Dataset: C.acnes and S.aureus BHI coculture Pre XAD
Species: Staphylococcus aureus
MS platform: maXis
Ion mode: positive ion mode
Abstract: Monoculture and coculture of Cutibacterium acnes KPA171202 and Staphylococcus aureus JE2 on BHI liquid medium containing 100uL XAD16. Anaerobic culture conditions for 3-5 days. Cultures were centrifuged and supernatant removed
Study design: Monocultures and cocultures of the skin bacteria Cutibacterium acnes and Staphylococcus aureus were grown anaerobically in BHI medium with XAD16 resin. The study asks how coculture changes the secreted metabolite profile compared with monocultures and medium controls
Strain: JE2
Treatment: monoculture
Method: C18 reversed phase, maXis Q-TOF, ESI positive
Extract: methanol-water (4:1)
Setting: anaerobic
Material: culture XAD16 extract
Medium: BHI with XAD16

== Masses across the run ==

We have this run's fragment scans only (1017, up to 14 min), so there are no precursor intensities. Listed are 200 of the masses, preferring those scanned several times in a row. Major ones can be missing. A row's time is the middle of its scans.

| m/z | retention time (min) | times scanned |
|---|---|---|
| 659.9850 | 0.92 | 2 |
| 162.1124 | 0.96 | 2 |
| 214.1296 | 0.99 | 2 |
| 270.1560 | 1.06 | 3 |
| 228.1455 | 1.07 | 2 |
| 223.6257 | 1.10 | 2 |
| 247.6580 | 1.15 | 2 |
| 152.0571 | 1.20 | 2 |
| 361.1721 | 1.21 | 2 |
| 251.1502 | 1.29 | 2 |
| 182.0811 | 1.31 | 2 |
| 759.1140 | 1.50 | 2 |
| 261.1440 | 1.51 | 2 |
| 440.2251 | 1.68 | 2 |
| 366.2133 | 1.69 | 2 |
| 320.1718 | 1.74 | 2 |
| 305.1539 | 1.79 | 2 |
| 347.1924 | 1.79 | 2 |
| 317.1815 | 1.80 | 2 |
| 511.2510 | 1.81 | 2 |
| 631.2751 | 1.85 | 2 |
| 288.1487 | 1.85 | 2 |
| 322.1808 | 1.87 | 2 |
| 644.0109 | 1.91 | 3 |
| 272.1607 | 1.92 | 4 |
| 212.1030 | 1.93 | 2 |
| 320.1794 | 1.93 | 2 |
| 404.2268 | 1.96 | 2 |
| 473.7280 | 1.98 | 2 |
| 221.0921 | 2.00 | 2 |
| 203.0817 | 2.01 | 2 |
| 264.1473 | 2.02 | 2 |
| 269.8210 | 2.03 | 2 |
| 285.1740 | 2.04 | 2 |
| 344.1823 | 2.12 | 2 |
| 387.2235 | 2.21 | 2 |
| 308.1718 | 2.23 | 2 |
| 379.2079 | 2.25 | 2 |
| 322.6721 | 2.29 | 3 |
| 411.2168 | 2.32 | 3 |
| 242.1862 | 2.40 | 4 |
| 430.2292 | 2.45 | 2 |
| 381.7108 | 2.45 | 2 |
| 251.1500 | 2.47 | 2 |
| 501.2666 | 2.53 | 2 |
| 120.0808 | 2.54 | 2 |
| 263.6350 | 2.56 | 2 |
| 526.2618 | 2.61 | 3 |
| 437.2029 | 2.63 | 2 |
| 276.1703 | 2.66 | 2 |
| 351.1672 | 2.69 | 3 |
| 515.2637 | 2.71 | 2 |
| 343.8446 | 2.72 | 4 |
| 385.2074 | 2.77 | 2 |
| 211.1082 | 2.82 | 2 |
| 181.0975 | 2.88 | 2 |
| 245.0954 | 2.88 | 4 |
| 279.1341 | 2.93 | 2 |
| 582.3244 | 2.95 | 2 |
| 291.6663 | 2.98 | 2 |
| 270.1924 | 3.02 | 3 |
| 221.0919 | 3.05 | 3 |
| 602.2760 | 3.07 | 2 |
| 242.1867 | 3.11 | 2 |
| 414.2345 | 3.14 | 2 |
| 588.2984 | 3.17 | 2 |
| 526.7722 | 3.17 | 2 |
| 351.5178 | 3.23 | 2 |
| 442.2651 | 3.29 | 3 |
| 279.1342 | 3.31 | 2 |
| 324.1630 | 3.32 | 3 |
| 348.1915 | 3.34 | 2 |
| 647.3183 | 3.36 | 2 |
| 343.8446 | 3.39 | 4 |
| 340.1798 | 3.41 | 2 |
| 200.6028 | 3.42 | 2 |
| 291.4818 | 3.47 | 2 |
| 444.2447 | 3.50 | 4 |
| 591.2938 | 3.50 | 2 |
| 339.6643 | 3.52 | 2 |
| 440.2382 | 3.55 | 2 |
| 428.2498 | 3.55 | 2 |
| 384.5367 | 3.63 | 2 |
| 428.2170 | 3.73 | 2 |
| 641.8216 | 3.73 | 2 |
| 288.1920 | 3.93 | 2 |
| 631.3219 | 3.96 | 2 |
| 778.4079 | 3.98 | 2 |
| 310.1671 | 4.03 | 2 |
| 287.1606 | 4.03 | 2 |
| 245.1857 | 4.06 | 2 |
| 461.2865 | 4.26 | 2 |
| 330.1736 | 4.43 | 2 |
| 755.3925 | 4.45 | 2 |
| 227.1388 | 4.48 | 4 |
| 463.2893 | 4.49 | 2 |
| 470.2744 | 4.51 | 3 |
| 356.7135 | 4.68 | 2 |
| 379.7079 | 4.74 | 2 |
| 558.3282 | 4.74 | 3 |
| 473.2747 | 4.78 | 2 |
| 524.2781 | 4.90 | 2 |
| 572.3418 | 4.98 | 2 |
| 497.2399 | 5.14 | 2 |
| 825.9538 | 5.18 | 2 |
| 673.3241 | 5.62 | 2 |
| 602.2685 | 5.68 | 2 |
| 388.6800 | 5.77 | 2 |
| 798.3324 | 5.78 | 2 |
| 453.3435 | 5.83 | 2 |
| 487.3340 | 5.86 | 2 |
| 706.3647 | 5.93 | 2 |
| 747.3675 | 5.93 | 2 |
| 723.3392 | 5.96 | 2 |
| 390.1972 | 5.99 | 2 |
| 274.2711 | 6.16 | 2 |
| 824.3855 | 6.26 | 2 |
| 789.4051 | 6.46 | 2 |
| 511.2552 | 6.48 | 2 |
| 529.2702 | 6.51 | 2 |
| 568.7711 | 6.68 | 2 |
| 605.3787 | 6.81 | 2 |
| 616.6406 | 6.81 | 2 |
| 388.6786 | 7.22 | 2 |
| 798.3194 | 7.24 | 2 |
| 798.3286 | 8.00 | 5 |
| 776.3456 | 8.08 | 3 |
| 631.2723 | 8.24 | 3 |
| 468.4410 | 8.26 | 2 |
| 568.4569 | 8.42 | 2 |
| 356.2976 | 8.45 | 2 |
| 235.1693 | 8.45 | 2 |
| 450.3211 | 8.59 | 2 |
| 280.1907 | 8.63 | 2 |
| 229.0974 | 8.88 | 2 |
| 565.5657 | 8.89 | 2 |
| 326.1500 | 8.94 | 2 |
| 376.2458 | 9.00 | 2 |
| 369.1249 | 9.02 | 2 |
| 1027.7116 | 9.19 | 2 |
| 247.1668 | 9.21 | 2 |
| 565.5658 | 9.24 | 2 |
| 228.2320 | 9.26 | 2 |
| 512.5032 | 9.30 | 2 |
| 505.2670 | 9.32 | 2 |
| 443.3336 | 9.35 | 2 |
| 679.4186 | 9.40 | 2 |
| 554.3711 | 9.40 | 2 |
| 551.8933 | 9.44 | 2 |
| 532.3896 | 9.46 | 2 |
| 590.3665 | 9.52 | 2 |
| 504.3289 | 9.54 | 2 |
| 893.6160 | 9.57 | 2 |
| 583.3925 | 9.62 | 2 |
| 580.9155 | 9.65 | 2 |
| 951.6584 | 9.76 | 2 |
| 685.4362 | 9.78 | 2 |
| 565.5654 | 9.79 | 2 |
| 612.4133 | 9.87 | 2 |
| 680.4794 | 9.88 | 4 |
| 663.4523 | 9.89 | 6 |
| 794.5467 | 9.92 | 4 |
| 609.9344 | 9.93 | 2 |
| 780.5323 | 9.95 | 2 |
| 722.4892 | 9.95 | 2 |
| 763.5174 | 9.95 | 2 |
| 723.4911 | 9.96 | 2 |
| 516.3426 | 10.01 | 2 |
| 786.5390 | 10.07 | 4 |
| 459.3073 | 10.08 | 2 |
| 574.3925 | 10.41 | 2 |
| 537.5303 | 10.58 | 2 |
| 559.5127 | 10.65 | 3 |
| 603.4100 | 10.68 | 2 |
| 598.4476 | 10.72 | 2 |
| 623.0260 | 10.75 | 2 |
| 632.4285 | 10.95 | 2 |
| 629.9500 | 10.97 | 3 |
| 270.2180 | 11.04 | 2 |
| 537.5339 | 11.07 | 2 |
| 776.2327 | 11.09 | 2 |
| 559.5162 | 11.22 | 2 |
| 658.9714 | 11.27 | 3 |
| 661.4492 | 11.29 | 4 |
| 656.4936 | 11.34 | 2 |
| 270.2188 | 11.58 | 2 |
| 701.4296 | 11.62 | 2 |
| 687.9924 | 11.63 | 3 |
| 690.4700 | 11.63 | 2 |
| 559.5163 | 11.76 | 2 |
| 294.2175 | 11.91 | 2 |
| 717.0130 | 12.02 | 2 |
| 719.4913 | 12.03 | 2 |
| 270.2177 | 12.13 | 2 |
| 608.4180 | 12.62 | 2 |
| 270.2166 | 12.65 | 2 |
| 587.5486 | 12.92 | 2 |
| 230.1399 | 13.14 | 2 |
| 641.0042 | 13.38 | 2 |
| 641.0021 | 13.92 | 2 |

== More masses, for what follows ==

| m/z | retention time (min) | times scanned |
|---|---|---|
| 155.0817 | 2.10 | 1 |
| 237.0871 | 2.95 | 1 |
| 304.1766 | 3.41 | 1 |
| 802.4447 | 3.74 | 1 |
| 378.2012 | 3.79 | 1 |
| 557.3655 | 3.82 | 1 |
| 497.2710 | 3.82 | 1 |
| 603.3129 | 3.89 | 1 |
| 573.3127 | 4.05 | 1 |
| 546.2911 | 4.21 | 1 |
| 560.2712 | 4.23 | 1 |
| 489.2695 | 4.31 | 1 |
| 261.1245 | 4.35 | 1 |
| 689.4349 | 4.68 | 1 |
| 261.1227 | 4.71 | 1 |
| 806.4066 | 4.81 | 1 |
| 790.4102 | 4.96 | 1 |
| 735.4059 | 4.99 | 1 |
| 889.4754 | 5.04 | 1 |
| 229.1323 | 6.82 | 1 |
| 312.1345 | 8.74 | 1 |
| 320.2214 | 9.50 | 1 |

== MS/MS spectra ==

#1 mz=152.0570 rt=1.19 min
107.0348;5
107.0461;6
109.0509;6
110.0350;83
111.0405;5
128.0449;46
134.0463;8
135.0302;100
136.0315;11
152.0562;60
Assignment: Putatively guanine (C5H5N5O, [M+H]+): Nc1nc(=O)c2[nH]cnc2[nH]1. Compound class: Organoheterocyclic compounds > Imidazopyrimidines.
Peak assignments: 152.0562 C5H6N5O+ (precursor); 135.0302 C5H3N4O+ (loss of NH3); 134.0463 C5H4N5+ (loss of H2O); 110.0350 C4H4N3O+ (loss of CH2N2); 109.0509 C4H5N4+ (loss of HNCO)

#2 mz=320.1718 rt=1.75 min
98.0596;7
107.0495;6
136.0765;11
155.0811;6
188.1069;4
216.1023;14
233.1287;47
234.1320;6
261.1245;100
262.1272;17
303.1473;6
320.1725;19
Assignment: Tentatively N=C(N)NCCCC1NC(=O)C(Cc2ccc(O)cc2)NC1=O or a related isomer (C15H21N5O3, [M+H]+). Estimated probability 0.67.
Peak assignments: 320.1725 C15H22N5O3+ (precursor); 261.1245 C14H17N2O3+ (loss of CH5N3); 233.1287 C13H17N2O2+ (loss of C2H5N3O); 216.1023 C13H14NO2+; 188.1069 C12H14NO+; 155.0811 C7H11N2O2+; 136.0765 C8H10NO+; 107.0495 C7H7O+; 98.0596 C5H8NO+

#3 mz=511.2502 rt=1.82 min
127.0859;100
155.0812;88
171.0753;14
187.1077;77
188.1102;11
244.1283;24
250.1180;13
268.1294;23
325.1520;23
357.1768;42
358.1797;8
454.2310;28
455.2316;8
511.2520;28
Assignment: Tentatively CC(NC(=O)C1CCCN1C(=O)CNC(=O)C1CC(O)CN1C(=O)C1CCCN1C(=O)CN)C(=O)O or a related isomer (C22H34N6O8, [M+H]+). Estimated probability 0.57. Class: Polypeptides.
Peak assignments: 511.2520 C22H35N6O8+ (precursor); 357.1768 C15H25N4O6+; 268.1294 C12H18N3O4+; 250.1180 C12H16N3O3+; 244.1283 C10H18N3O4+; 187.1077 C8H15N2O3+; 171.0753 C5H9N5O2+•; 155.0812 C7H11N2O2+; 127.0859 C6H11N2O+

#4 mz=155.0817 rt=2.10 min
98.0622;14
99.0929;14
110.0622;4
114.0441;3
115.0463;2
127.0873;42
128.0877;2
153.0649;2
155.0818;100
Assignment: Tentatively Cyclo-prolylglycine, O=C1NCC(=O)N2CCCC12 or a related isomer (C7H10N2O2, [M+H]+). Estimated probability 0.63. Class: Carboxylic acids and derivatives. A better scan would help confirm this.
Peak assignments: 155.0818 C7H11N2O2+ (precursor); 127.0873 C6H11N2O+ (loss of CO)

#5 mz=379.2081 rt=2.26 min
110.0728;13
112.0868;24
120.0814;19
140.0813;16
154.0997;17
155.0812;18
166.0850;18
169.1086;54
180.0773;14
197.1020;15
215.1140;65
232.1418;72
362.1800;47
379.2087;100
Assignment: [M+H]+ of C17H26N6O4; probably Arg-Gly-Phe, NC(N)=NCCCC(N)C(=O)NCC(=O)NC(Cc1ccccc1)C(=O)O or a near isomer. Estimated probability 0.70.
Peak assignments: 379.2087 C17H27N6O4+ (precursor); 215.1140 C8H15N4O3+; 180.0773 C8H10N3O2+; 169.1086 C7H13N4O+; 166.0850 C7H10N4O+•; 155.0812 C7H11N2O2+; 140.0813 C6H10N3O+; 120.0814 C8H10N+; 112.0868 C5H10N3+

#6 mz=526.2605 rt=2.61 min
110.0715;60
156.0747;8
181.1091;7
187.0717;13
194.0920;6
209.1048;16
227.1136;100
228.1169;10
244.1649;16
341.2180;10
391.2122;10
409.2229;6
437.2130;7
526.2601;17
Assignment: Tentatively CC(C)CC(NC(=O)CNC(=O)C(N)CCC(=O)O)C(=O)NC(Cc1cnc[nH]1)C(=O)NC(C)C(=O)O or a related isomer (C22H35N7O8, [M+H]+). Estimated probability 0.52. Class: Polypeptides.
Chance of each structure for C22H35N7O8 [M+H]+: 0.24 CC(C)CC(NC(=O)CNC(=O)C(N)CCC(=O)O)C(=O)NC(Cc1cnc[nH]1)C(=O)NC(C)C(=O)O; 0.03 CCC(C)C(NC(=O)CNC(=O)C(N)CCC(=O)O)C(=O)NC(Cc1cnc[nH]1)C(=O)NC(C)C(=O)O (in silico); 0.73 not listed
Peak assignments: 526.2601 C22H36N7O8+ (precursor); 437.2130 C19H29N6O6+ (loss of C3H7NO2); 244.1649 C11H22N3O3+; 209.1048 C11H15NO3+•; 194.0920 C9H12N3O2+; 181.1091 C8H13N4O+; 110.0715 C5H8N3+

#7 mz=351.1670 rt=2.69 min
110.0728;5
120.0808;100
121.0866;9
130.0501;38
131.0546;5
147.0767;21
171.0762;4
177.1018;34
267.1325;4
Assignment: Tentatively Gly-Phe-Gln, NCC(=O)NC(Cc1ccccc1)C(=O)NC(CCC(N)=O)C(=O)O or a related isomer (C16H22N4O5, [M+H]+). Estimated probability 0.68.
Peak assignments: 177.1018 C10H13N2O+; 171.0762 C7H11N2O3+; 147.0767 C5H11N2O3+; 130.0501 C5H8NO3+; 120.0808 C8H10N+

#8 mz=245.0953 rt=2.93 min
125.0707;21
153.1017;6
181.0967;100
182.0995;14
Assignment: Tentatively Cyclo(L-Pro-OMet), C[S+]([O-])CCC1NC(=O)C2CCCN2C1=O or a related isomer (C10H16N2O3S, [M+H]+). Estimated probability 0.63. Class: Carboxylic acids and derivatives.
Peak assignments: 181.0967 C9H13N2O2+ (loss of CH4OS); 153.1017 C8H13N2O+ (loss of C2H4O2S); 125.0707 C6H9N2O+

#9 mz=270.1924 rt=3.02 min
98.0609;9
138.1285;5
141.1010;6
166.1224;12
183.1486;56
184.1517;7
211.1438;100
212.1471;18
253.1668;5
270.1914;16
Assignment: Tentatively cyclo(L-Leu-Arg), CC(C)CC1NC(=O)C(CCCNC(=N)N)NC1=O or a related isomer (C12H23N5O2, [M+H]+). Estimated probability 0.51. Class: Carboxylic acids and derivatives.
Chance of each structure for C12H23N5O2 [M+H]+: 0.36 cyclo(L-Leu-Arg), CC(C)CC1NC(=O)C(CCCNC(=N)N)NC1=O; 0.08 CCC(C)C1NC(=O)C(CCCNC(=N)N)NC1=O (in silico); 0.56 not listed
Peak assignments: 270.1914 C12H24N5O2+ (precursor); 253.1668 C12H21N4O2+ (loss of NH3); 211.1438 C11H19N2O2+ (loss of CH5N3); 183.1486 C10H19N2O+ (loss of C2H5N3O); 166.1224 C10H16NO+; 138.1285 C9H16N+; 98.0609 C5H8NO+

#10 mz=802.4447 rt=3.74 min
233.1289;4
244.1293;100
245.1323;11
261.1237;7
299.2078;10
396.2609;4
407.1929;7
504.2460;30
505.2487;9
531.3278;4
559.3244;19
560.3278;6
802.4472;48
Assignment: Tentatively CC(NC(=O)C(N)CCCCN)C(=O)NC(C(=O)N1CCCC1C(=O)NC(Cc1ccc(O)cc1)C(=O)N1CCCC1C(=O)NC(CCC(N)=O)C(=O)O)C(C)C or a related isomer (C38H59N9O10, [M+H]+). Estimated probability 0.52. Class: Carboxylic acids and derivatives.
Peak assignments: 802.4472 C38H60N9O10+ (precursor); 504.2460 C24H34N5O7+; 299.2078 C14H27N4O3+; 261.1237 C14H17N2O3+; 233.1289 C13H17N2O2+

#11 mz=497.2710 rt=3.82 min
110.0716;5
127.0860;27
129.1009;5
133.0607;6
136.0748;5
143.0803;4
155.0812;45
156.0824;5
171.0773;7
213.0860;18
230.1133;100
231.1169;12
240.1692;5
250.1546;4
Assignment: Tentatively CCC(C)C(NC(=O)C1CCCN1C(=O)CN)C(=O)N1CCCC1C(=O)NC(CC(N)=O)C(=O)O or a related isomer (C22H36N6O7, [M+H]+). Estimated probability 0.51. Class: Polypeptides.
Chance of each structure for C22H36N6O7 [M+H]+: 0.22 CCC(C)C(NC(=O)C1CCCN1C(=O)CN)C(=O)N1CCCC1C(=O)NC(CC(N)=O)C(=O)O; 0.06 CC(C)CC(NC(=O)C1CCCN1C(=O)CN)C(=O)N1CCCC1C(=O)NC(CC(N)=O)C(=O)O (in silico); 0.72 not listed
Peak assignments: 250.1546 C13H20N3O2+; 230.1133 C9H16N3O4+; 171.0773 C7H11N2O3+; 155.0812 C7H11N2O2+; 136.0748 C8H10NO+; 133.0607 C4H9N2O3+; 127.0860 C6H11N2O+; 110.0716 C5H8N3+

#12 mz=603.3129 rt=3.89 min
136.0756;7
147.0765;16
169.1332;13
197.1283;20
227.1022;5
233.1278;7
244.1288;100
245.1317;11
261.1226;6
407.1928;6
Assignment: [M+H]+ of C29H42N6O8; probably CC(C)C(N)C(=O)N1CCCC1C(=O)NC(Cc1ccc(O)cc1)C(=O)N1CCCC1C(=O)NC(CCC(N)=O)C(=O)O or a near isomer. Estimated probability 0.78.
Peak assignments: 407.1928 C19H27N4O6+; 261.1226 C14H17N2O3+; 244.1288 C10H18N3O4+; 233.1278 C13H17N2O2+; 227.1022 C10H15N2O4+; 197.1283 C10H17N2O2+; 169.1332 C9H17N2O+; 147.0765 C5H11N2O3+; 136.0756 C8H10NO+

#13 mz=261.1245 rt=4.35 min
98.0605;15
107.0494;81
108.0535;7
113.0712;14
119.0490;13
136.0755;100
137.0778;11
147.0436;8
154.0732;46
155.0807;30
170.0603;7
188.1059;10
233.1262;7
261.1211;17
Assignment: Tentative: cyclo(tyrosyl-prolyl) (C14H16N2O3, [M+H]+), O=C1C(Cc2ccc(O)cc2)N=C(O)C2CCCN12, or a close isomer. Class: Organic acids and derivatives > Carboxylic acids and derivatives.
Peak assignments: 261.1211 C14H17N2O3+ (precursor); 155.0807 C7H11N2O2+; 154.0732 C7H10N2O2+•; 147.0436 C9H7O2+; 136.0755 C8H10NO+; 119.0490 C8H7O+; 113.0712 C5H9N2O+; 107.0494 C7H7O+; 98.0605 C5H8NO+

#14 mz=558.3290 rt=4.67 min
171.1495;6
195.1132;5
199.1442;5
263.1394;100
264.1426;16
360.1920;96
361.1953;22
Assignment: [M+H]+ of C29H43N5O6; probably CC(C)C(N)C(=O)NC(C(=O)N1CCCC1C(=O)N1CCCC1C(=O)NC(Cc1ccccc1)C(=O)O)C(C)C or a near isomer. Estimated probability 0.78. Class: Polypeptides.
Peak assignments: 360.1920 C19H26N3O4+; 263.1394 C14H19N2O3+; 199.1442 C10H19N2O2+; 195.1132 C10H15N2O2+; 171.1495 C9H19N2O+

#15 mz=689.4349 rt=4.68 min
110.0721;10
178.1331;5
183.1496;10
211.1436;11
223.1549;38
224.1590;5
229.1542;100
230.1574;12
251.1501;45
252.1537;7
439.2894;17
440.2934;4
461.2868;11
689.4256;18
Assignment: Tentatively CC(C)CC(NC(=O)C1CCCN1C(=O)C(CC(C)C)NC(=O)C1CCCN1C(=O)C(CC(C)C)NC(=O)C(N)Cc1cnc[nH]1)C(=O)O or a related isomer (C34H56N8O7, [M+H]+). Estimated probability 0.51.
Chance of each structure for C34H56N8O7 [M+H]+: 0.31 CC(C)CC(NC(=O)C1CCCN1C(=O)C(CC(C)C)NC(=O)C1CCCN1C(=O)C(CC(C)C)NC(=O)C(N)Cc1cnc[nH]1)C(=O)O; 0.04 CC(C)CC(N)C(=O)NC(Cc1cnc[nH]1)C(=O)NC(CC(C)C)C(=O)N1CCCC1C(=O)NC(CC(C)C)C(=O)N1CCCC1C(=O)O; 0.65 not listed
Peak assignments: 461.2868 C23H37N6O4+; 229.1542 C11H21N2O3+; 211.1436 C11H19N2O2+; 183.1496 C10H19N2O+; 178.1331 C10H16N3+; 110.0721 C5H8N3+

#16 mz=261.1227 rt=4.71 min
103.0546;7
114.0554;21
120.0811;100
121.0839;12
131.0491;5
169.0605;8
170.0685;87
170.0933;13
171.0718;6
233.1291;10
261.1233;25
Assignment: Level 3: C14H16N2O3 | [M+H]+ | cyclo(Phe-4-Hyp) or isomer | O=C1NC(Cc2ccccc2)C(=O)N2CC(O)CC12. (Carboxylic acids and derivatives).
Peak assignments: 261.1233 C14H17N2O3+ (precursor); 233.1291 C13H17N2O2+ (loss of CO); 170.0685 C7H10N2O3+•; 131.0491 C9H7O+; 120.0811 C8H10N+; 114.0554 C5H8NO2+; 103.0546 C8H7+

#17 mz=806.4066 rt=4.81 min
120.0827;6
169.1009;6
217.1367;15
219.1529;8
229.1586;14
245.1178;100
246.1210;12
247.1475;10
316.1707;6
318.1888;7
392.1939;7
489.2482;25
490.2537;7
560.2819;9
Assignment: Tentatively CC(NC(=O)C(NC(=O)C(N)Cc1ccccc1)C(C)C)C(=O)N1CCCC1C(=O)NC(Cc1ccccc1)C(=O)N1CCCC1C(=O)NC(CCC(=O)O)C(=O)O or a related isomer (C41H55N7O10, [M+H]+). Estimated probability 0.52. Class: Carboxylic acids and derivatives. A better scan would help confirm this.
Peak assignments: 560.2819 C26H38N7O7+; 392.1939 C18H26N5O5+; 318.1888 C11H24N7O4+; 247.1475 C19H19+; 245.1178 C15H17O3+; 229.1586 C16H21O+; 169.1009 C13H13+

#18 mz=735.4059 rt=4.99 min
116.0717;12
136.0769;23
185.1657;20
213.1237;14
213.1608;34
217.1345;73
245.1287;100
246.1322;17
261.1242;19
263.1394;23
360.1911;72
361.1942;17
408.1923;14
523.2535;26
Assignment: Tentatively CC(C)CC(N)C(=O)NC(C(=O)NC(Cc1ccc(O)cc1)C(=O)N1CCCC1C(=O)NC(Cc1ccccc1)C(=O)N1CCCC1C(=O)O)C(C)C or a related isomer (C39H54N6O8, [M+H]+). Estimated probability 0.52.
Chance of each structure for C39H54N6O8 [M+H]+: 0.38 CC(C)CC(N)C(=O)NC(C(=O)NC(Cc1ccc(O)cc1)C(=O)N1CCCC1C(=O)NC(Cc1ccccc1)C(=O)N1CCCC1C(=O)O)C(C)C; 0.03 CCC(C)C(NC(=O)C(N)C(C)C)C(=O)NC(Cc1ccc(O)cc1)C(=O)N1CCCC1C(=O)NC(Cc1ccccc1)C(=O)N1CCCC1C(=O)O (in silico); 0.59 not listed
Peak assignments: 408.1923 C23H26N3O4+; 360.1911 C19H26N3O4+; 263.1394 C14H19N2O3+; 261.1242 C14H17N2O3+; 245.1287 C14H17N2O2+; 217.1345 C13H17N2O+; 213.1608 C11H21N2O2+; 213.1237 C10H17N2O3+; 185.1657 C10H21N2O+

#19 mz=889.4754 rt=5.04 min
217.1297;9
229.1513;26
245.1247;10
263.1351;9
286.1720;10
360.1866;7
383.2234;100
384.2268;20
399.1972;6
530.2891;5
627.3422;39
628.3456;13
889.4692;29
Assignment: Tentatively CCC(C)C(NC(=O)C1CCCN1C(=O)CNC(=O)C1CCCN1C(=O)C(Cc1ccccc1)NC(=O)C1CCCN1C(=O)C(Cc1ccc(O)cc1)NC(=O)C(N)C(C)C)C(=O)O or a related isomer (C46H64N8O10, [M+H]+). Estimated probability 0.51. Class: Carboxylic acids and derivatives.
Chance of each structure for C46H64N8O10 [M+H]+: 0.38 CCC(C)C(NC(=O)C1CCCN1C(=O)CNC(=O)C1CCCN1C(=O)C(Cc1ccccc1)NC(=O)C1CCCN1C(=O)C(Cc1ccc(O)cc1)NC(=O)C(N)C(C)C)C(=O)O; 0.62 not listed
Peak assignments: 286.1720 C8H24N5O6+; 217.1297 C8H17N4O3+

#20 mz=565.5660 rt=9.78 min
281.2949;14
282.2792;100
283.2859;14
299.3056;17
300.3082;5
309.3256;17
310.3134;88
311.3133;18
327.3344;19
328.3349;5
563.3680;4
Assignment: [M+H]+ of C36H72N2O2; probably N-[2-(hexadecanoylamino)ethyl]octadecanamide, CCCCCCCCCCCCCCCCCC(=O)NCCNC(=O)CCCCCCCCCCCCCCC or a near isomer. Estimated probability 0.72. Class: Fatty Acyls. A better scan would help confirm this.
Peak assignments: 309.3256 C20H41N2+; 299.3056 C18H39N2O+; 282.2792 C18H36NO+; 281.2949 C18H37N2+

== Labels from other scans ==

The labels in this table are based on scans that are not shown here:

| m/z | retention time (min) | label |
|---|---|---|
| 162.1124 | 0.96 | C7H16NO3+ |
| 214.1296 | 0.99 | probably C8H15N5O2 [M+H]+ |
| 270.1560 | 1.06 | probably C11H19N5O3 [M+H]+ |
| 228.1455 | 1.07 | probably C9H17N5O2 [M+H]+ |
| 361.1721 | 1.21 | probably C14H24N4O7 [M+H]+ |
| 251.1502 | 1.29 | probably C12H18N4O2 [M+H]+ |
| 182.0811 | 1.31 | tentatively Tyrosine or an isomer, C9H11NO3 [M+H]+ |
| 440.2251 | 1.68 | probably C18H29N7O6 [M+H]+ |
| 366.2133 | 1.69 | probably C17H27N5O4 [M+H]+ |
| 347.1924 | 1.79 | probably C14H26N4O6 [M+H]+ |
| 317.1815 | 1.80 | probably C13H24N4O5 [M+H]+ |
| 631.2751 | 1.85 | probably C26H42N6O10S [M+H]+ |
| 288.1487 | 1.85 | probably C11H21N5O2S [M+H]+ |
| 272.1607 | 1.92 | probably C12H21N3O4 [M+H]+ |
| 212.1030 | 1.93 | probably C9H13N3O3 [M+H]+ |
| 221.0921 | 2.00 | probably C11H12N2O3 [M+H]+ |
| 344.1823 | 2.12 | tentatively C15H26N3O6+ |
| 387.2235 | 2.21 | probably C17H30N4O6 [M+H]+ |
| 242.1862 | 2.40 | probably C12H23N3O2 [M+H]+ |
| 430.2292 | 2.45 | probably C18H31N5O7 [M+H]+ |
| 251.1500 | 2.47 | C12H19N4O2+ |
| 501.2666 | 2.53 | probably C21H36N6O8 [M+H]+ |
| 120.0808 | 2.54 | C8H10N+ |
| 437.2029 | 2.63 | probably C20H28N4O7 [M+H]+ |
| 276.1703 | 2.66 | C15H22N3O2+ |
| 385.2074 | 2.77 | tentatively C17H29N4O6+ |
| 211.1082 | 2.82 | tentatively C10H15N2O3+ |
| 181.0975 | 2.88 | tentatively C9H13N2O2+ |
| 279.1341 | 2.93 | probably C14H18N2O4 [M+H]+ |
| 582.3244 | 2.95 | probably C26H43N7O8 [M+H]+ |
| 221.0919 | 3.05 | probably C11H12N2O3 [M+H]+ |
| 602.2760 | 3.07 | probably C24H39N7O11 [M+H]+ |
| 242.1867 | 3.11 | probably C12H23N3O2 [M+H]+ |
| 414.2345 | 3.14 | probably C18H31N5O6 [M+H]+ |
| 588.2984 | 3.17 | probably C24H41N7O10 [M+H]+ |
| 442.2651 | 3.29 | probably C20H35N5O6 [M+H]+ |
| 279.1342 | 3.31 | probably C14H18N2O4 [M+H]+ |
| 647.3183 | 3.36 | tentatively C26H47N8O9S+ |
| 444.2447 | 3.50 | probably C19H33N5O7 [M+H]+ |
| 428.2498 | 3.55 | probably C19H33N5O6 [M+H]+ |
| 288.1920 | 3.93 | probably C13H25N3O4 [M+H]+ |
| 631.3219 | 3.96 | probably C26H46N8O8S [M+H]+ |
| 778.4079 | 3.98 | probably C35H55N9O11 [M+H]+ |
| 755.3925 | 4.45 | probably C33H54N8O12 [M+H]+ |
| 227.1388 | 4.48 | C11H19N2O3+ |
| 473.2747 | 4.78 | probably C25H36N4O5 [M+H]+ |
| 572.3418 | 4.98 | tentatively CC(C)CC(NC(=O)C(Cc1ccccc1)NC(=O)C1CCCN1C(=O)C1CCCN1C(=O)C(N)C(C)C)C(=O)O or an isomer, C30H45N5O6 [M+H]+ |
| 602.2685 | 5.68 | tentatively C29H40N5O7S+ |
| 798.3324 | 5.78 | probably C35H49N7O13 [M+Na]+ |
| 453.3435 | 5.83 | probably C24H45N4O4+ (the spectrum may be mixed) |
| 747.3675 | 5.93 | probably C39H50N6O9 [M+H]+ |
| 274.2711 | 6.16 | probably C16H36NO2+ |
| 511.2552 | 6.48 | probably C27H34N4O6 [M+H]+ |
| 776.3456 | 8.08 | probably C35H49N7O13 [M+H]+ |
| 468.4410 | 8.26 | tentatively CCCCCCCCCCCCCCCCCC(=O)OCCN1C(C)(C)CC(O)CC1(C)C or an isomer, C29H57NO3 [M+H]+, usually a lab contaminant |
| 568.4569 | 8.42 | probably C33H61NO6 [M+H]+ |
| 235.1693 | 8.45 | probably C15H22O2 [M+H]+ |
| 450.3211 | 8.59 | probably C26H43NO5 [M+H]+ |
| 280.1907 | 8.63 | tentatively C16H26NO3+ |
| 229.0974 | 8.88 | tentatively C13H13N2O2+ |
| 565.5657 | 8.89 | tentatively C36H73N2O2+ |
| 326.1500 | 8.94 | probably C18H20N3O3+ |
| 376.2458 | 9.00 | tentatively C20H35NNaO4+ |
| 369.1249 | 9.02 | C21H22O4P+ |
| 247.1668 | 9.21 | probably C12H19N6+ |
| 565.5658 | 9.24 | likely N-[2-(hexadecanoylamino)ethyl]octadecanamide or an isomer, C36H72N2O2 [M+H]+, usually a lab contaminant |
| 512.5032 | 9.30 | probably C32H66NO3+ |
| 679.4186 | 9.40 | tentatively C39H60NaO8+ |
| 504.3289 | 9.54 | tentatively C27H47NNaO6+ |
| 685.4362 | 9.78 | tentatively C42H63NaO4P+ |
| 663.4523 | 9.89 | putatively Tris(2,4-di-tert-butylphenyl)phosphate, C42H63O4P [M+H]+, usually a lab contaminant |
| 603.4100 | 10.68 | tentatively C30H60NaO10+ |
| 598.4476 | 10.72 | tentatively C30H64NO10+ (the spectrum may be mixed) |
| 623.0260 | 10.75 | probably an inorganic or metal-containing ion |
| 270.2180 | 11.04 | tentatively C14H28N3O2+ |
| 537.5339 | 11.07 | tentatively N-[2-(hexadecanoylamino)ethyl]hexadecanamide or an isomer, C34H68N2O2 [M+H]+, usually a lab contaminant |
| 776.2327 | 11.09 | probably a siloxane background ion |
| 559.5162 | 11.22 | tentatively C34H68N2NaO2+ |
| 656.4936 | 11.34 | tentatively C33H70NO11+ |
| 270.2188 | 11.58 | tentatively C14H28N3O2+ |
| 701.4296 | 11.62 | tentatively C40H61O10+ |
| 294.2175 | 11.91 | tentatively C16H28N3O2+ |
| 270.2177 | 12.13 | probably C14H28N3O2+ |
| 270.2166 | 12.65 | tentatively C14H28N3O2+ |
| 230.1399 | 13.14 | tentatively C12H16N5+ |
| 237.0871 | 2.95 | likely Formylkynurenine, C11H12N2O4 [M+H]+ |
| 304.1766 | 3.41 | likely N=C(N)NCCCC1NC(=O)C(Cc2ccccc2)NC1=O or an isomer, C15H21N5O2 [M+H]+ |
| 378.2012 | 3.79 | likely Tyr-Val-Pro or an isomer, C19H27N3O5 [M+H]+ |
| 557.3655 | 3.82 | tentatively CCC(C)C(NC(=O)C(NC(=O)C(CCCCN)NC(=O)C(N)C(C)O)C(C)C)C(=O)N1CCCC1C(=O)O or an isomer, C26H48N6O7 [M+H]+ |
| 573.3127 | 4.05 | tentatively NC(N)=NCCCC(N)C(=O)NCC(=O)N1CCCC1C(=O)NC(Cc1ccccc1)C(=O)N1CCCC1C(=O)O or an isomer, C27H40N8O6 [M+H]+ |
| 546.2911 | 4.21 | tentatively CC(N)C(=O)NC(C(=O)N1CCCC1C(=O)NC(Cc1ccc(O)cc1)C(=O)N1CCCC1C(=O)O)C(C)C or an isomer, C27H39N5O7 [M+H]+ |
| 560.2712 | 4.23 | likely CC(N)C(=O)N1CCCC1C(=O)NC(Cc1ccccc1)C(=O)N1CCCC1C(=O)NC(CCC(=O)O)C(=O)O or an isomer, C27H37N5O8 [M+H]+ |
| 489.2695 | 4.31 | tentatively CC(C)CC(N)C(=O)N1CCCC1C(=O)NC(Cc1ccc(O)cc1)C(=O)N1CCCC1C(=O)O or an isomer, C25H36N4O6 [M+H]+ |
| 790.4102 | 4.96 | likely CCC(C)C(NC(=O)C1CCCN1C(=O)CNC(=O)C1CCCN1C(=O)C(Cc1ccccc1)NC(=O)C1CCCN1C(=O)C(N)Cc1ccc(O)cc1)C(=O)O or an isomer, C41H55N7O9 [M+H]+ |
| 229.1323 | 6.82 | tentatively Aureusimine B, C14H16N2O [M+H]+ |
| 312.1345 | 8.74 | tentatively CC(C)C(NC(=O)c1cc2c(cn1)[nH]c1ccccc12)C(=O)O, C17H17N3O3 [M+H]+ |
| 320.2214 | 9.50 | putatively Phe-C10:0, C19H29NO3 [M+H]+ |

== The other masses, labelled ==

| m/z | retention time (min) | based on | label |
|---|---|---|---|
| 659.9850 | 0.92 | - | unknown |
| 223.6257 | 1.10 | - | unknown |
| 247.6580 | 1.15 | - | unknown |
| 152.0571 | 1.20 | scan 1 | putatively guanine, C5H5N5O [M+H]+ |
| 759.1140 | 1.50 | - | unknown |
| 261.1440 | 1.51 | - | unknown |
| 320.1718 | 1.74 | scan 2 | tentatively N=C(N)NCCCC1NC(=O)C(Cc2ccc(O)cc2)NC1=O or an isomer, C15H21N5O3 [M+H]+ |
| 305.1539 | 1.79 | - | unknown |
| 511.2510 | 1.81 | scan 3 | tentatively CC(NC(=O)C1CCCN1C(=O)CNC(=O)C1CC(O)CN1C(=O)C1CCCN1C(=O)CN)C(=O)O or an isomer, C22H34N6O8 [M+H]+ |
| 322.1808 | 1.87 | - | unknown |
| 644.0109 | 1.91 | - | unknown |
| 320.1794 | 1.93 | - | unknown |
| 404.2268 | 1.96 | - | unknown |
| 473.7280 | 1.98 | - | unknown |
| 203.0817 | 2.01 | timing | probably [M+H-H2O]+ of the molecule that gives 221.0921 (C11H12N2O3) |
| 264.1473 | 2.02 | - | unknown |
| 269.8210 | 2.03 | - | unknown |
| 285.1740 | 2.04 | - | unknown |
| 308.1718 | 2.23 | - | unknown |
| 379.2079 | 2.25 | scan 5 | likely Arg-Gly-Phe or an isomer, C17H26N6O4 [M+H]+ |
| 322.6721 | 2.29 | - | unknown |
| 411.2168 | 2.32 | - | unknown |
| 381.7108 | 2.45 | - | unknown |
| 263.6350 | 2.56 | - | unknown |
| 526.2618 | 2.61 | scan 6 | tentatively CC(C)CC(NC(=O)CNC(=O)C(N)CCC(=O)O)C(=O)NC(Cc1cnc[nH]1)C(=O)NC(C)C(=O)O or an isomer, C22H35N7O8 [M+H]+ |
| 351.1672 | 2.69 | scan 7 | tentatively Gly-Phe-Gln or an isomer, C16H22N4O5 [M+H]+ |
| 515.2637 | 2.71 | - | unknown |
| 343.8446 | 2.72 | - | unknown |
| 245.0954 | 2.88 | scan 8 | tentatively Cyclo(L-Pro-OMet) or an isomer, C10H16N2O3S [M+H]+ |
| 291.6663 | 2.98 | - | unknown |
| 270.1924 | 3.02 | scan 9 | tentatively cyclo(L-Leu-Arg) or an isomer, C12H23N5O2 [M+H]+ |
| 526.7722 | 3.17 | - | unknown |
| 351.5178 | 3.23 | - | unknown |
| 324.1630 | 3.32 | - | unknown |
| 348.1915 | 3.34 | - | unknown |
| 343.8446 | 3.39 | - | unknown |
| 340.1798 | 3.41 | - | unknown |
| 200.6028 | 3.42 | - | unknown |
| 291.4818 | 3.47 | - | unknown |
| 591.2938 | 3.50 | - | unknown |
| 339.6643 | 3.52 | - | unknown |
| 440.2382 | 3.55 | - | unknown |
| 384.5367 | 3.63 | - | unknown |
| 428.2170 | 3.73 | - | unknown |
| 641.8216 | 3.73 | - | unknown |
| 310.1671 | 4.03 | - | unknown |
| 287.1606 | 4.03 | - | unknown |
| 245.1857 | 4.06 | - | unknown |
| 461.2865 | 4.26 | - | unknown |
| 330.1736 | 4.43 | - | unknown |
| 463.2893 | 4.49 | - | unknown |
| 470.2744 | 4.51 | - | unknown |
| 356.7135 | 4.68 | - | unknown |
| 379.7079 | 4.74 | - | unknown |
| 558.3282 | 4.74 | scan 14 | likely CC(C)C(N)C(=O)NC(C(=O)N1CCCC1C(=O)N1CCCC1C(=O)NC(Cc1ccccc1)C(=O)O)C(C)C or an isomer, C29H43N5O6 [M+H]+ |
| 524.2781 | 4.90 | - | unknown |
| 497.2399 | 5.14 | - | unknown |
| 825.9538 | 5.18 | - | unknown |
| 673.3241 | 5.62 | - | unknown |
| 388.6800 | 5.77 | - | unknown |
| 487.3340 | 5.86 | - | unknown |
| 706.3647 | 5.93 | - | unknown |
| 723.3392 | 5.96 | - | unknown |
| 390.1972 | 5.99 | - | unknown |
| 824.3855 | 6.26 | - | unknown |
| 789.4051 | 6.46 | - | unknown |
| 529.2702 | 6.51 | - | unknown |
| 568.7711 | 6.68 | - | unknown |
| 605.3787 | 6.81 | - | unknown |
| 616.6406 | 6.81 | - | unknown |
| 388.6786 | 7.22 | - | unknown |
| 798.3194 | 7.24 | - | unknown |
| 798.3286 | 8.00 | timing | probably [M+Na]+ of the molecule that gives 776.3456 (C35H49N7O13) |
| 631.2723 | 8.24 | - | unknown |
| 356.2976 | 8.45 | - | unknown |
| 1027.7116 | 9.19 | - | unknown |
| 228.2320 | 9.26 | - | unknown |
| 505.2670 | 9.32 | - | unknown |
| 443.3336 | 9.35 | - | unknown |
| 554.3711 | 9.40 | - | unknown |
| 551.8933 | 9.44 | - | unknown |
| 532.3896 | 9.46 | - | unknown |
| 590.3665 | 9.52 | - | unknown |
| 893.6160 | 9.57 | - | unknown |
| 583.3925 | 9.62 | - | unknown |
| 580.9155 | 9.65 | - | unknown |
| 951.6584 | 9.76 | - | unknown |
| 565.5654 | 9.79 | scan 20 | likely N-[2-(hexadecanoylamino)ethyl]octadecanamide or an isomer, C36H72N2O2 [M+H]+, usually a lab contaminant |
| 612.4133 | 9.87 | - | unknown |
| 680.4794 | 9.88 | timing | probably [M+NH4]+ of the molecule that gives 663.4523 (putatively Tris(2,4-di-tert-butylphenyl)phosphate), usually a lab contaminant |
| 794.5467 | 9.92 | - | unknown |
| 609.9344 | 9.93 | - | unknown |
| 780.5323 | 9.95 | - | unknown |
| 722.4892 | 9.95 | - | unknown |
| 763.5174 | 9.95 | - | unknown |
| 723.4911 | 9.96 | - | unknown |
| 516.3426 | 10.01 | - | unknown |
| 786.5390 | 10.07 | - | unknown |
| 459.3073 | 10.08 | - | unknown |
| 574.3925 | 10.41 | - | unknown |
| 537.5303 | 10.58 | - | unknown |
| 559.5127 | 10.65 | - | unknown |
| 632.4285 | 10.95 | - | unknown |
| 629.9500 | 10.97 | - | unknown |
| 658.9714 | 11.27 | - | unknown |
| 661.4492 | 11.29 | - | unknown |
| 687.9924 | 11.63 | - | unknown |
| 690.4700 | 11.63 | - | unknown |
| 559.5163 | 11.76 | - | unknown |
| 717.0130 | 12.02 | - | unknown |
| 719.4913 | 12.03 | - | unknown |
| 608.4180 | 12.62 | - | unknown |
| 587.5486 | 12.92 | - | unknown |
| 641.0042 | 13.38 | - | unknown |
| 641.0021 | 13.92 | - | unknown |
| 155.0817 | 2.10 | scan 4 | tentatively Cyclo-prolylglycine or an isomer, C7H10N2O2 [M+H]+ |
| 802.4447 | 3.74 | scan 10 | tentatively CC(NC(=O)C(N)CCCCN)C(=O)NC(C(=O)N1CCCC1C(=O)NC(Cc1ccc(O)cc1)C(=O)N1CCCC1C(=O)NC(CCC(N)=O)C(=O)O)C(C)C or an isomer, C38H59N9O10 [M+H]+ |
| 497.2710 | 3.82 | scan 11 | tentatively CCC(C)C(NC(=O)C1CCCN1C(=O)CN)C(=O)N1CCCC1C(=O)NC(CC(N)=O)C(=O)O or an isomer, C22H36N6O7 [M+H]+ |
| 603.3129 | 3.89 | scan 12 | likely CC(C)C(N)C(=O)N1CCCC1C(=O)NC(Cc1ccc(O)cc1)C(=O)N1CCCC1C(=O)NC(CCC(N)=O)C(=O)O or an isomer, C29H42N6O8 [M+H]+ |
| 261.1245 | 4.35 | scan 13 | tentatively cyclo(tyrosyl-prolyl) or an isomer, C14H16N2O3 [M+H]+ |
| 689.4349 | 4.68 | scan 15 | tentatively CC(C)CC(NC(=O)C1CCCN1C(=O)C(CC(C)C)NC(=O)C1CCCN1C(=O)C(CC(C)C)NC(=O)C(N)Cc1cnc[nH]1)C(=O)O or an isomer, C34H56N8O7 [M+H]+ |
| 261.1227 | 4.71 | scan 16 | tentatively cyclo(Phe-4-Hyp) or an isomer, C14H16N2O3 [M+H]+ |
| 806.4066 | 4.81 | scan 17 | tentatively CC(NC(=O)C(NC(=O)C(N)Cc1ccccc1)C(C)C)C(=O)N1CCCC1C(=O)NC(Cc1ccccc1)C(=O)N1CCCC1C(=O)NC(CCC(=O)O)C(=O)O or an isomer, C41H55N7O10 [M+H]+ |
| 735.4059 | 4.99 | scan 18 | tentatively CC(C)CC(N)C(=O)NC(C(=O)NC(Cc1ccc(O)cc1)C(=O)N1CCCC1C(=O)NC(Cc1ccccc1)C(=O)N1CCCC1C(=O)O)C(C)C or an isomer, C39H54N6O8 [M+H]+ |
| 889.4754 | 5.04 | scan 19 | tentatively CCC(C)C(NC(=O)C1CCCN1C(=O)CNC(=O)C1CCCN1C(=O)C(Cc1ccccc1)NC(=O)C1CCCN1C(=O)C(Cc1ccc(O)cc1)NC(=O)C(N)C(C)C)C(=O)O or an isomer, C46H64N8O10 [M+H]+ |

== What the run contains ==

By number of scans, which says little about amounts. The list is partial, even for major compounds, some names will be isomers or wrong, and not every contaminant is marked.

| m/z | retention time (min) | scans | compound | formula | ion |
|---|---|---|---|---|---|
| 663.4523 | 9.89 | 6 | putatively Tris(2,4-di-tert-butylphenyl)phosphate, usually a lab contaminant | C42H63O4P | [M+H]+ |
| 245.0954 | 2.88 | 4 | tentatively Cyclo(L-Pro-OMet) or an isomer | C10H16N2O3S | [M+H]+ |
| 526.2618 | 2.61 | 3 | tentatively CC(C)CC(NC(=O)CNC(=O)C(N)CCC(=O)O)C(=O)NC(Cc1cnc[nH]1)C(=O)NC(C)C(=O)O or an isomer | C22H35N7O8 | [M+H]+ |
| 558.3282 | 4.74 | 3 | likely CC(C)C(N)C(=O)NC(C(=O)N1CCCC1C(=O)N1CCCC1C(=O)NC(Cc1ccccc1)C(=O)O)C(C)C or an isomer | C29H43N5O6 | [M+H]+ |
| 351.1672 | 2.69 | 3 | tentatively Gly-Phe-Gln or an isomer | C16H22N4O5 | [M+H]+ |
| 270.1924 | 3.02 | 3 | tentatively cyclo(L-Leu-Arg) or an isomer | C12H23N5O2 | [M+H]+ |
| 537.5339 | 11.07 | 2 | tentatively N-[2-(hexadecanoylamino)ethyl]hexadecanamide or an isomer, usually a lab contaminant | C34H68N2O2 | [M+H]+ |
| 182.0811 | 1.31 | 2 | tentatively Tyrosine or an isomer | C9H11NO3 | [M+H]+ |
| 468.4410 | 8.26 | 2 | tentatively CCCCCCCCCCCCCCCCCC(=O)OCCN1C(C)(C)CC(O)CC1(C)C or an isomer, usually a lab contaminant | C29H57NO3 | [M+H]+ |
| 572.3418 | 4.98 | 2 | tentatively CC(C)CC(NC(=O)C(Cc1ccccc1)NC(=O)C1CCCN1C(=O)C1CCCN1C(=O)C(N)C(C)C)C(=O)O or an isomer | C30H45N5O6 | [M+H]+ |
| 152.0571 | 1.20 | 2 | putatively guanine | C5H5N5O | [M+H]+ |
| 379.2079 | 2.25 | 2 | likely Arg-Gly-Phe or an isomer | C17H26N6O4 | [M+H]+ |
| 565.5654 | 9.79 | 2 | likely N-[2-(hexadecanoylamino)ethyl]octadecanamide or an isomer, usually a lab contaminant | C36H72N2O2 | [M+H]+ |
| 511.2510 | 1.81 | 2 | tentatively CC(NC(=O)C1CCCN1C(=O)CNC(=O)C1CC(O)CN1C(=O)C1CCCN1C(=O)CN)C(=O)O or an isomer | C22H34N6O8 | [M+H]+ |
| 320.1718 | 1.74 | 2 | tentatively N=C(N)NCCCC1NC(=O)C(Cc2ccc(O)cc2)NC1=O or an isomer | C15H21N5O3 | [M+H]+ |
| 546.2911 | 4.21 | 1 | tentatively CC(N)C(=O)NC(C(=O)N1CCCC1C(=O)NC(Cc1ccc(O)cc1)C(=O)N1CCCC1C(=O)O)C(C)C or an isomer | C27H39N5O7 | [M+H]+ |
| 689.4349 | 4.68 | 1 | tentatively CC(C)CC(NC(=O)C1CCCN1C(=O)C(CC(C)C)NC(=O)C1CCCN1C(=O)C(CC(C)C)NC(=O)C(N)Cc1cnc[nH]1)C(=O)O or an isomer | C34H56N8O7 | [M+H]+ |
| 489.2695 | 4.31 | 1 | tentatively CC(C)CC(N)C(=O)N1CCCC1C(=O)NC(Cc1ccc(O)cc1)C(=O)N1CCCC1C(=O)O or an isomer | C25H36N4O6 | [M+H]+ |
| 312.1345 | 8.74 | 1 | tentatively CC(C)C(NC(=O)c1cc2c(cn1)[nH]c1ccccc12)C(=O)O | C17H17N3O3 | [M+H]+ |
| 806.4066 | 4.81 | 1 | tentatively CC(NC(=O)C(NC(=O)C(N)Cc1ccccc1)C(C)C)C(=O)N1CCCC1C(=O)NC(Cc1ccccc1)C(=O)N1CCCC1C(=O)NC(CCC(=O)O)C(=O)O or an isomer | C41H55N7O10 | [M+H]+ |
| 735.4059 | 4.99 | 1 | tentatively CC(C)CC(N)C(=O)NC(C(=O)NC(Cc1ccc(O)cc1)C(=O)N1CCCC1C(=O)NC(Cc1ccccc1)C(=O)N1CCCC1C(=O)O)C(C)C or an isomer | C39H54N6O8 | [M+H]+ |
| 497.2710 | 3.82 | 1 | tentatively CCC(C)C(NC(=O)C1CCCN1C(=O)CN)C(=O)N1CCCC1C(=O)NC(CC(N)=O)C(=O)O or an isomer | C22H36N6O7 | [M+H]+ |
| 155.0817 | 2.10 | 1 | tentatively Cyclo-prolylglycine or an isomer | C7H10N2O2 | [M+H]+ |
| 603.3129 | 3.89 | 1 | likely CC(C)C(N)C(=O)N1CCCC1C(=O)NC(Cc1ccc(O)cc1)C(=O)N1CCCC1C(=O)NC(CCC(N)=O)C(=O)O or an isomer | C29H42N6O8 | [M+H]+ |
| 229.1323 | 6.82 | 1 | tentatively Aureusimine B | C14H16N2O | [M+H]+ |
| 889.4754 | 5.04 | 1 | tentatively CCC(C)C(NC(=O)C1CCCN1C(=O)CNC(=O)C1CCCN1C(=O)C(Cc1ccccc1)NC(=O)C1CCCN1C(=O)C(Cc1ccc(O)cc1)NC(=O)C(N)C(C)C)C(=O)O or an isomer | C46H64N8O10 | [M+H]+ |
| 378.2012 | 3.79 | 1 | likely Tyr-Val-Pro or an isomer | C19H27N3O5 | [M+H]+ |
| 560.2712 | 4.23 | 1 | likely CC(N)C(=O)N1CCCC1C(=O)NC(Cc1ccccc1)C(=O)N1CCCC1C(=O)NC(CCC(=O)O)C(=O)O or an isomer | C27H37N5O8 | [M+H]+ |
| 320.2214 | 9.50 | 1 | putatively Phe-C10:0 | C19H29NO3 | [M+H]+ |
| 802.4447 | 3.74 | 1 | tentatively CC(NC(=O)C(N)CCCCN)C(=O)NC(C(=O)N1CCCC1C(=O)NC(Cc1ccc(O)cc1)C(=O)N1CCCC1C(=O)NC(CCC(N)=O)C(=O)O)C(C)C or an isomer | C38H59N9O10 | [M+H]+ |
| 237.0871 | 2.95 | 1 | likely Formylkynurenine | C11H12N2O4 | [M+H]+ |
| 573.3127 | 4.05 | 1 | tentatively NC(N)=NCCCC(N)C(=O)NCC(=O)N1CCCC1C(=O)NC(Cc1ccccc1)C(=O)N1CCCC1C(=O)O or an isomer | C27H40N8O6 | [M+H]+ |
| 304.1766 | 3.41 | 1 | likely N=C(N)NCCCC1NC(=O)C(Cc2ccccc2)NC1=O or an isomer | C15H21N5O2 | [M+H]+ |
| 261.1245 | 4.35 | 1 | tentatively cyclo(tyrosyl-prolyl) or an isomer | C14H16N2O3 | [M+H]+ |
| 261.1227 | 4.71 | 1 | tentatively cyclo(Phe-4-Hyp) or an isomer | C14H16N2O3 | [M+H]+ |
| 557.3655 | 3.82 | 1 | tentatively CCC(C)C(NC(=O)C(NC(=O)C(CCCCN)NC(=O)C(N)C(C)O)C(C)C)C(=O)N1CCCC1C(=O)O or an isomer | C26H48N6O7 | [M+H]+ |
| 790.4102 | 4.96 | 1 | likely CCC(C)C(NC(=O)C1CCCN1C(=O)CNC(=O)C1CCCN1C(=O)C(Cc1ccccc1)NC(=O)C1CCCN1C(=O)C(N)Cc1ccc(O)cc1)C(=O)O or an isomer | C41H55N7O9 | [M+H]+ |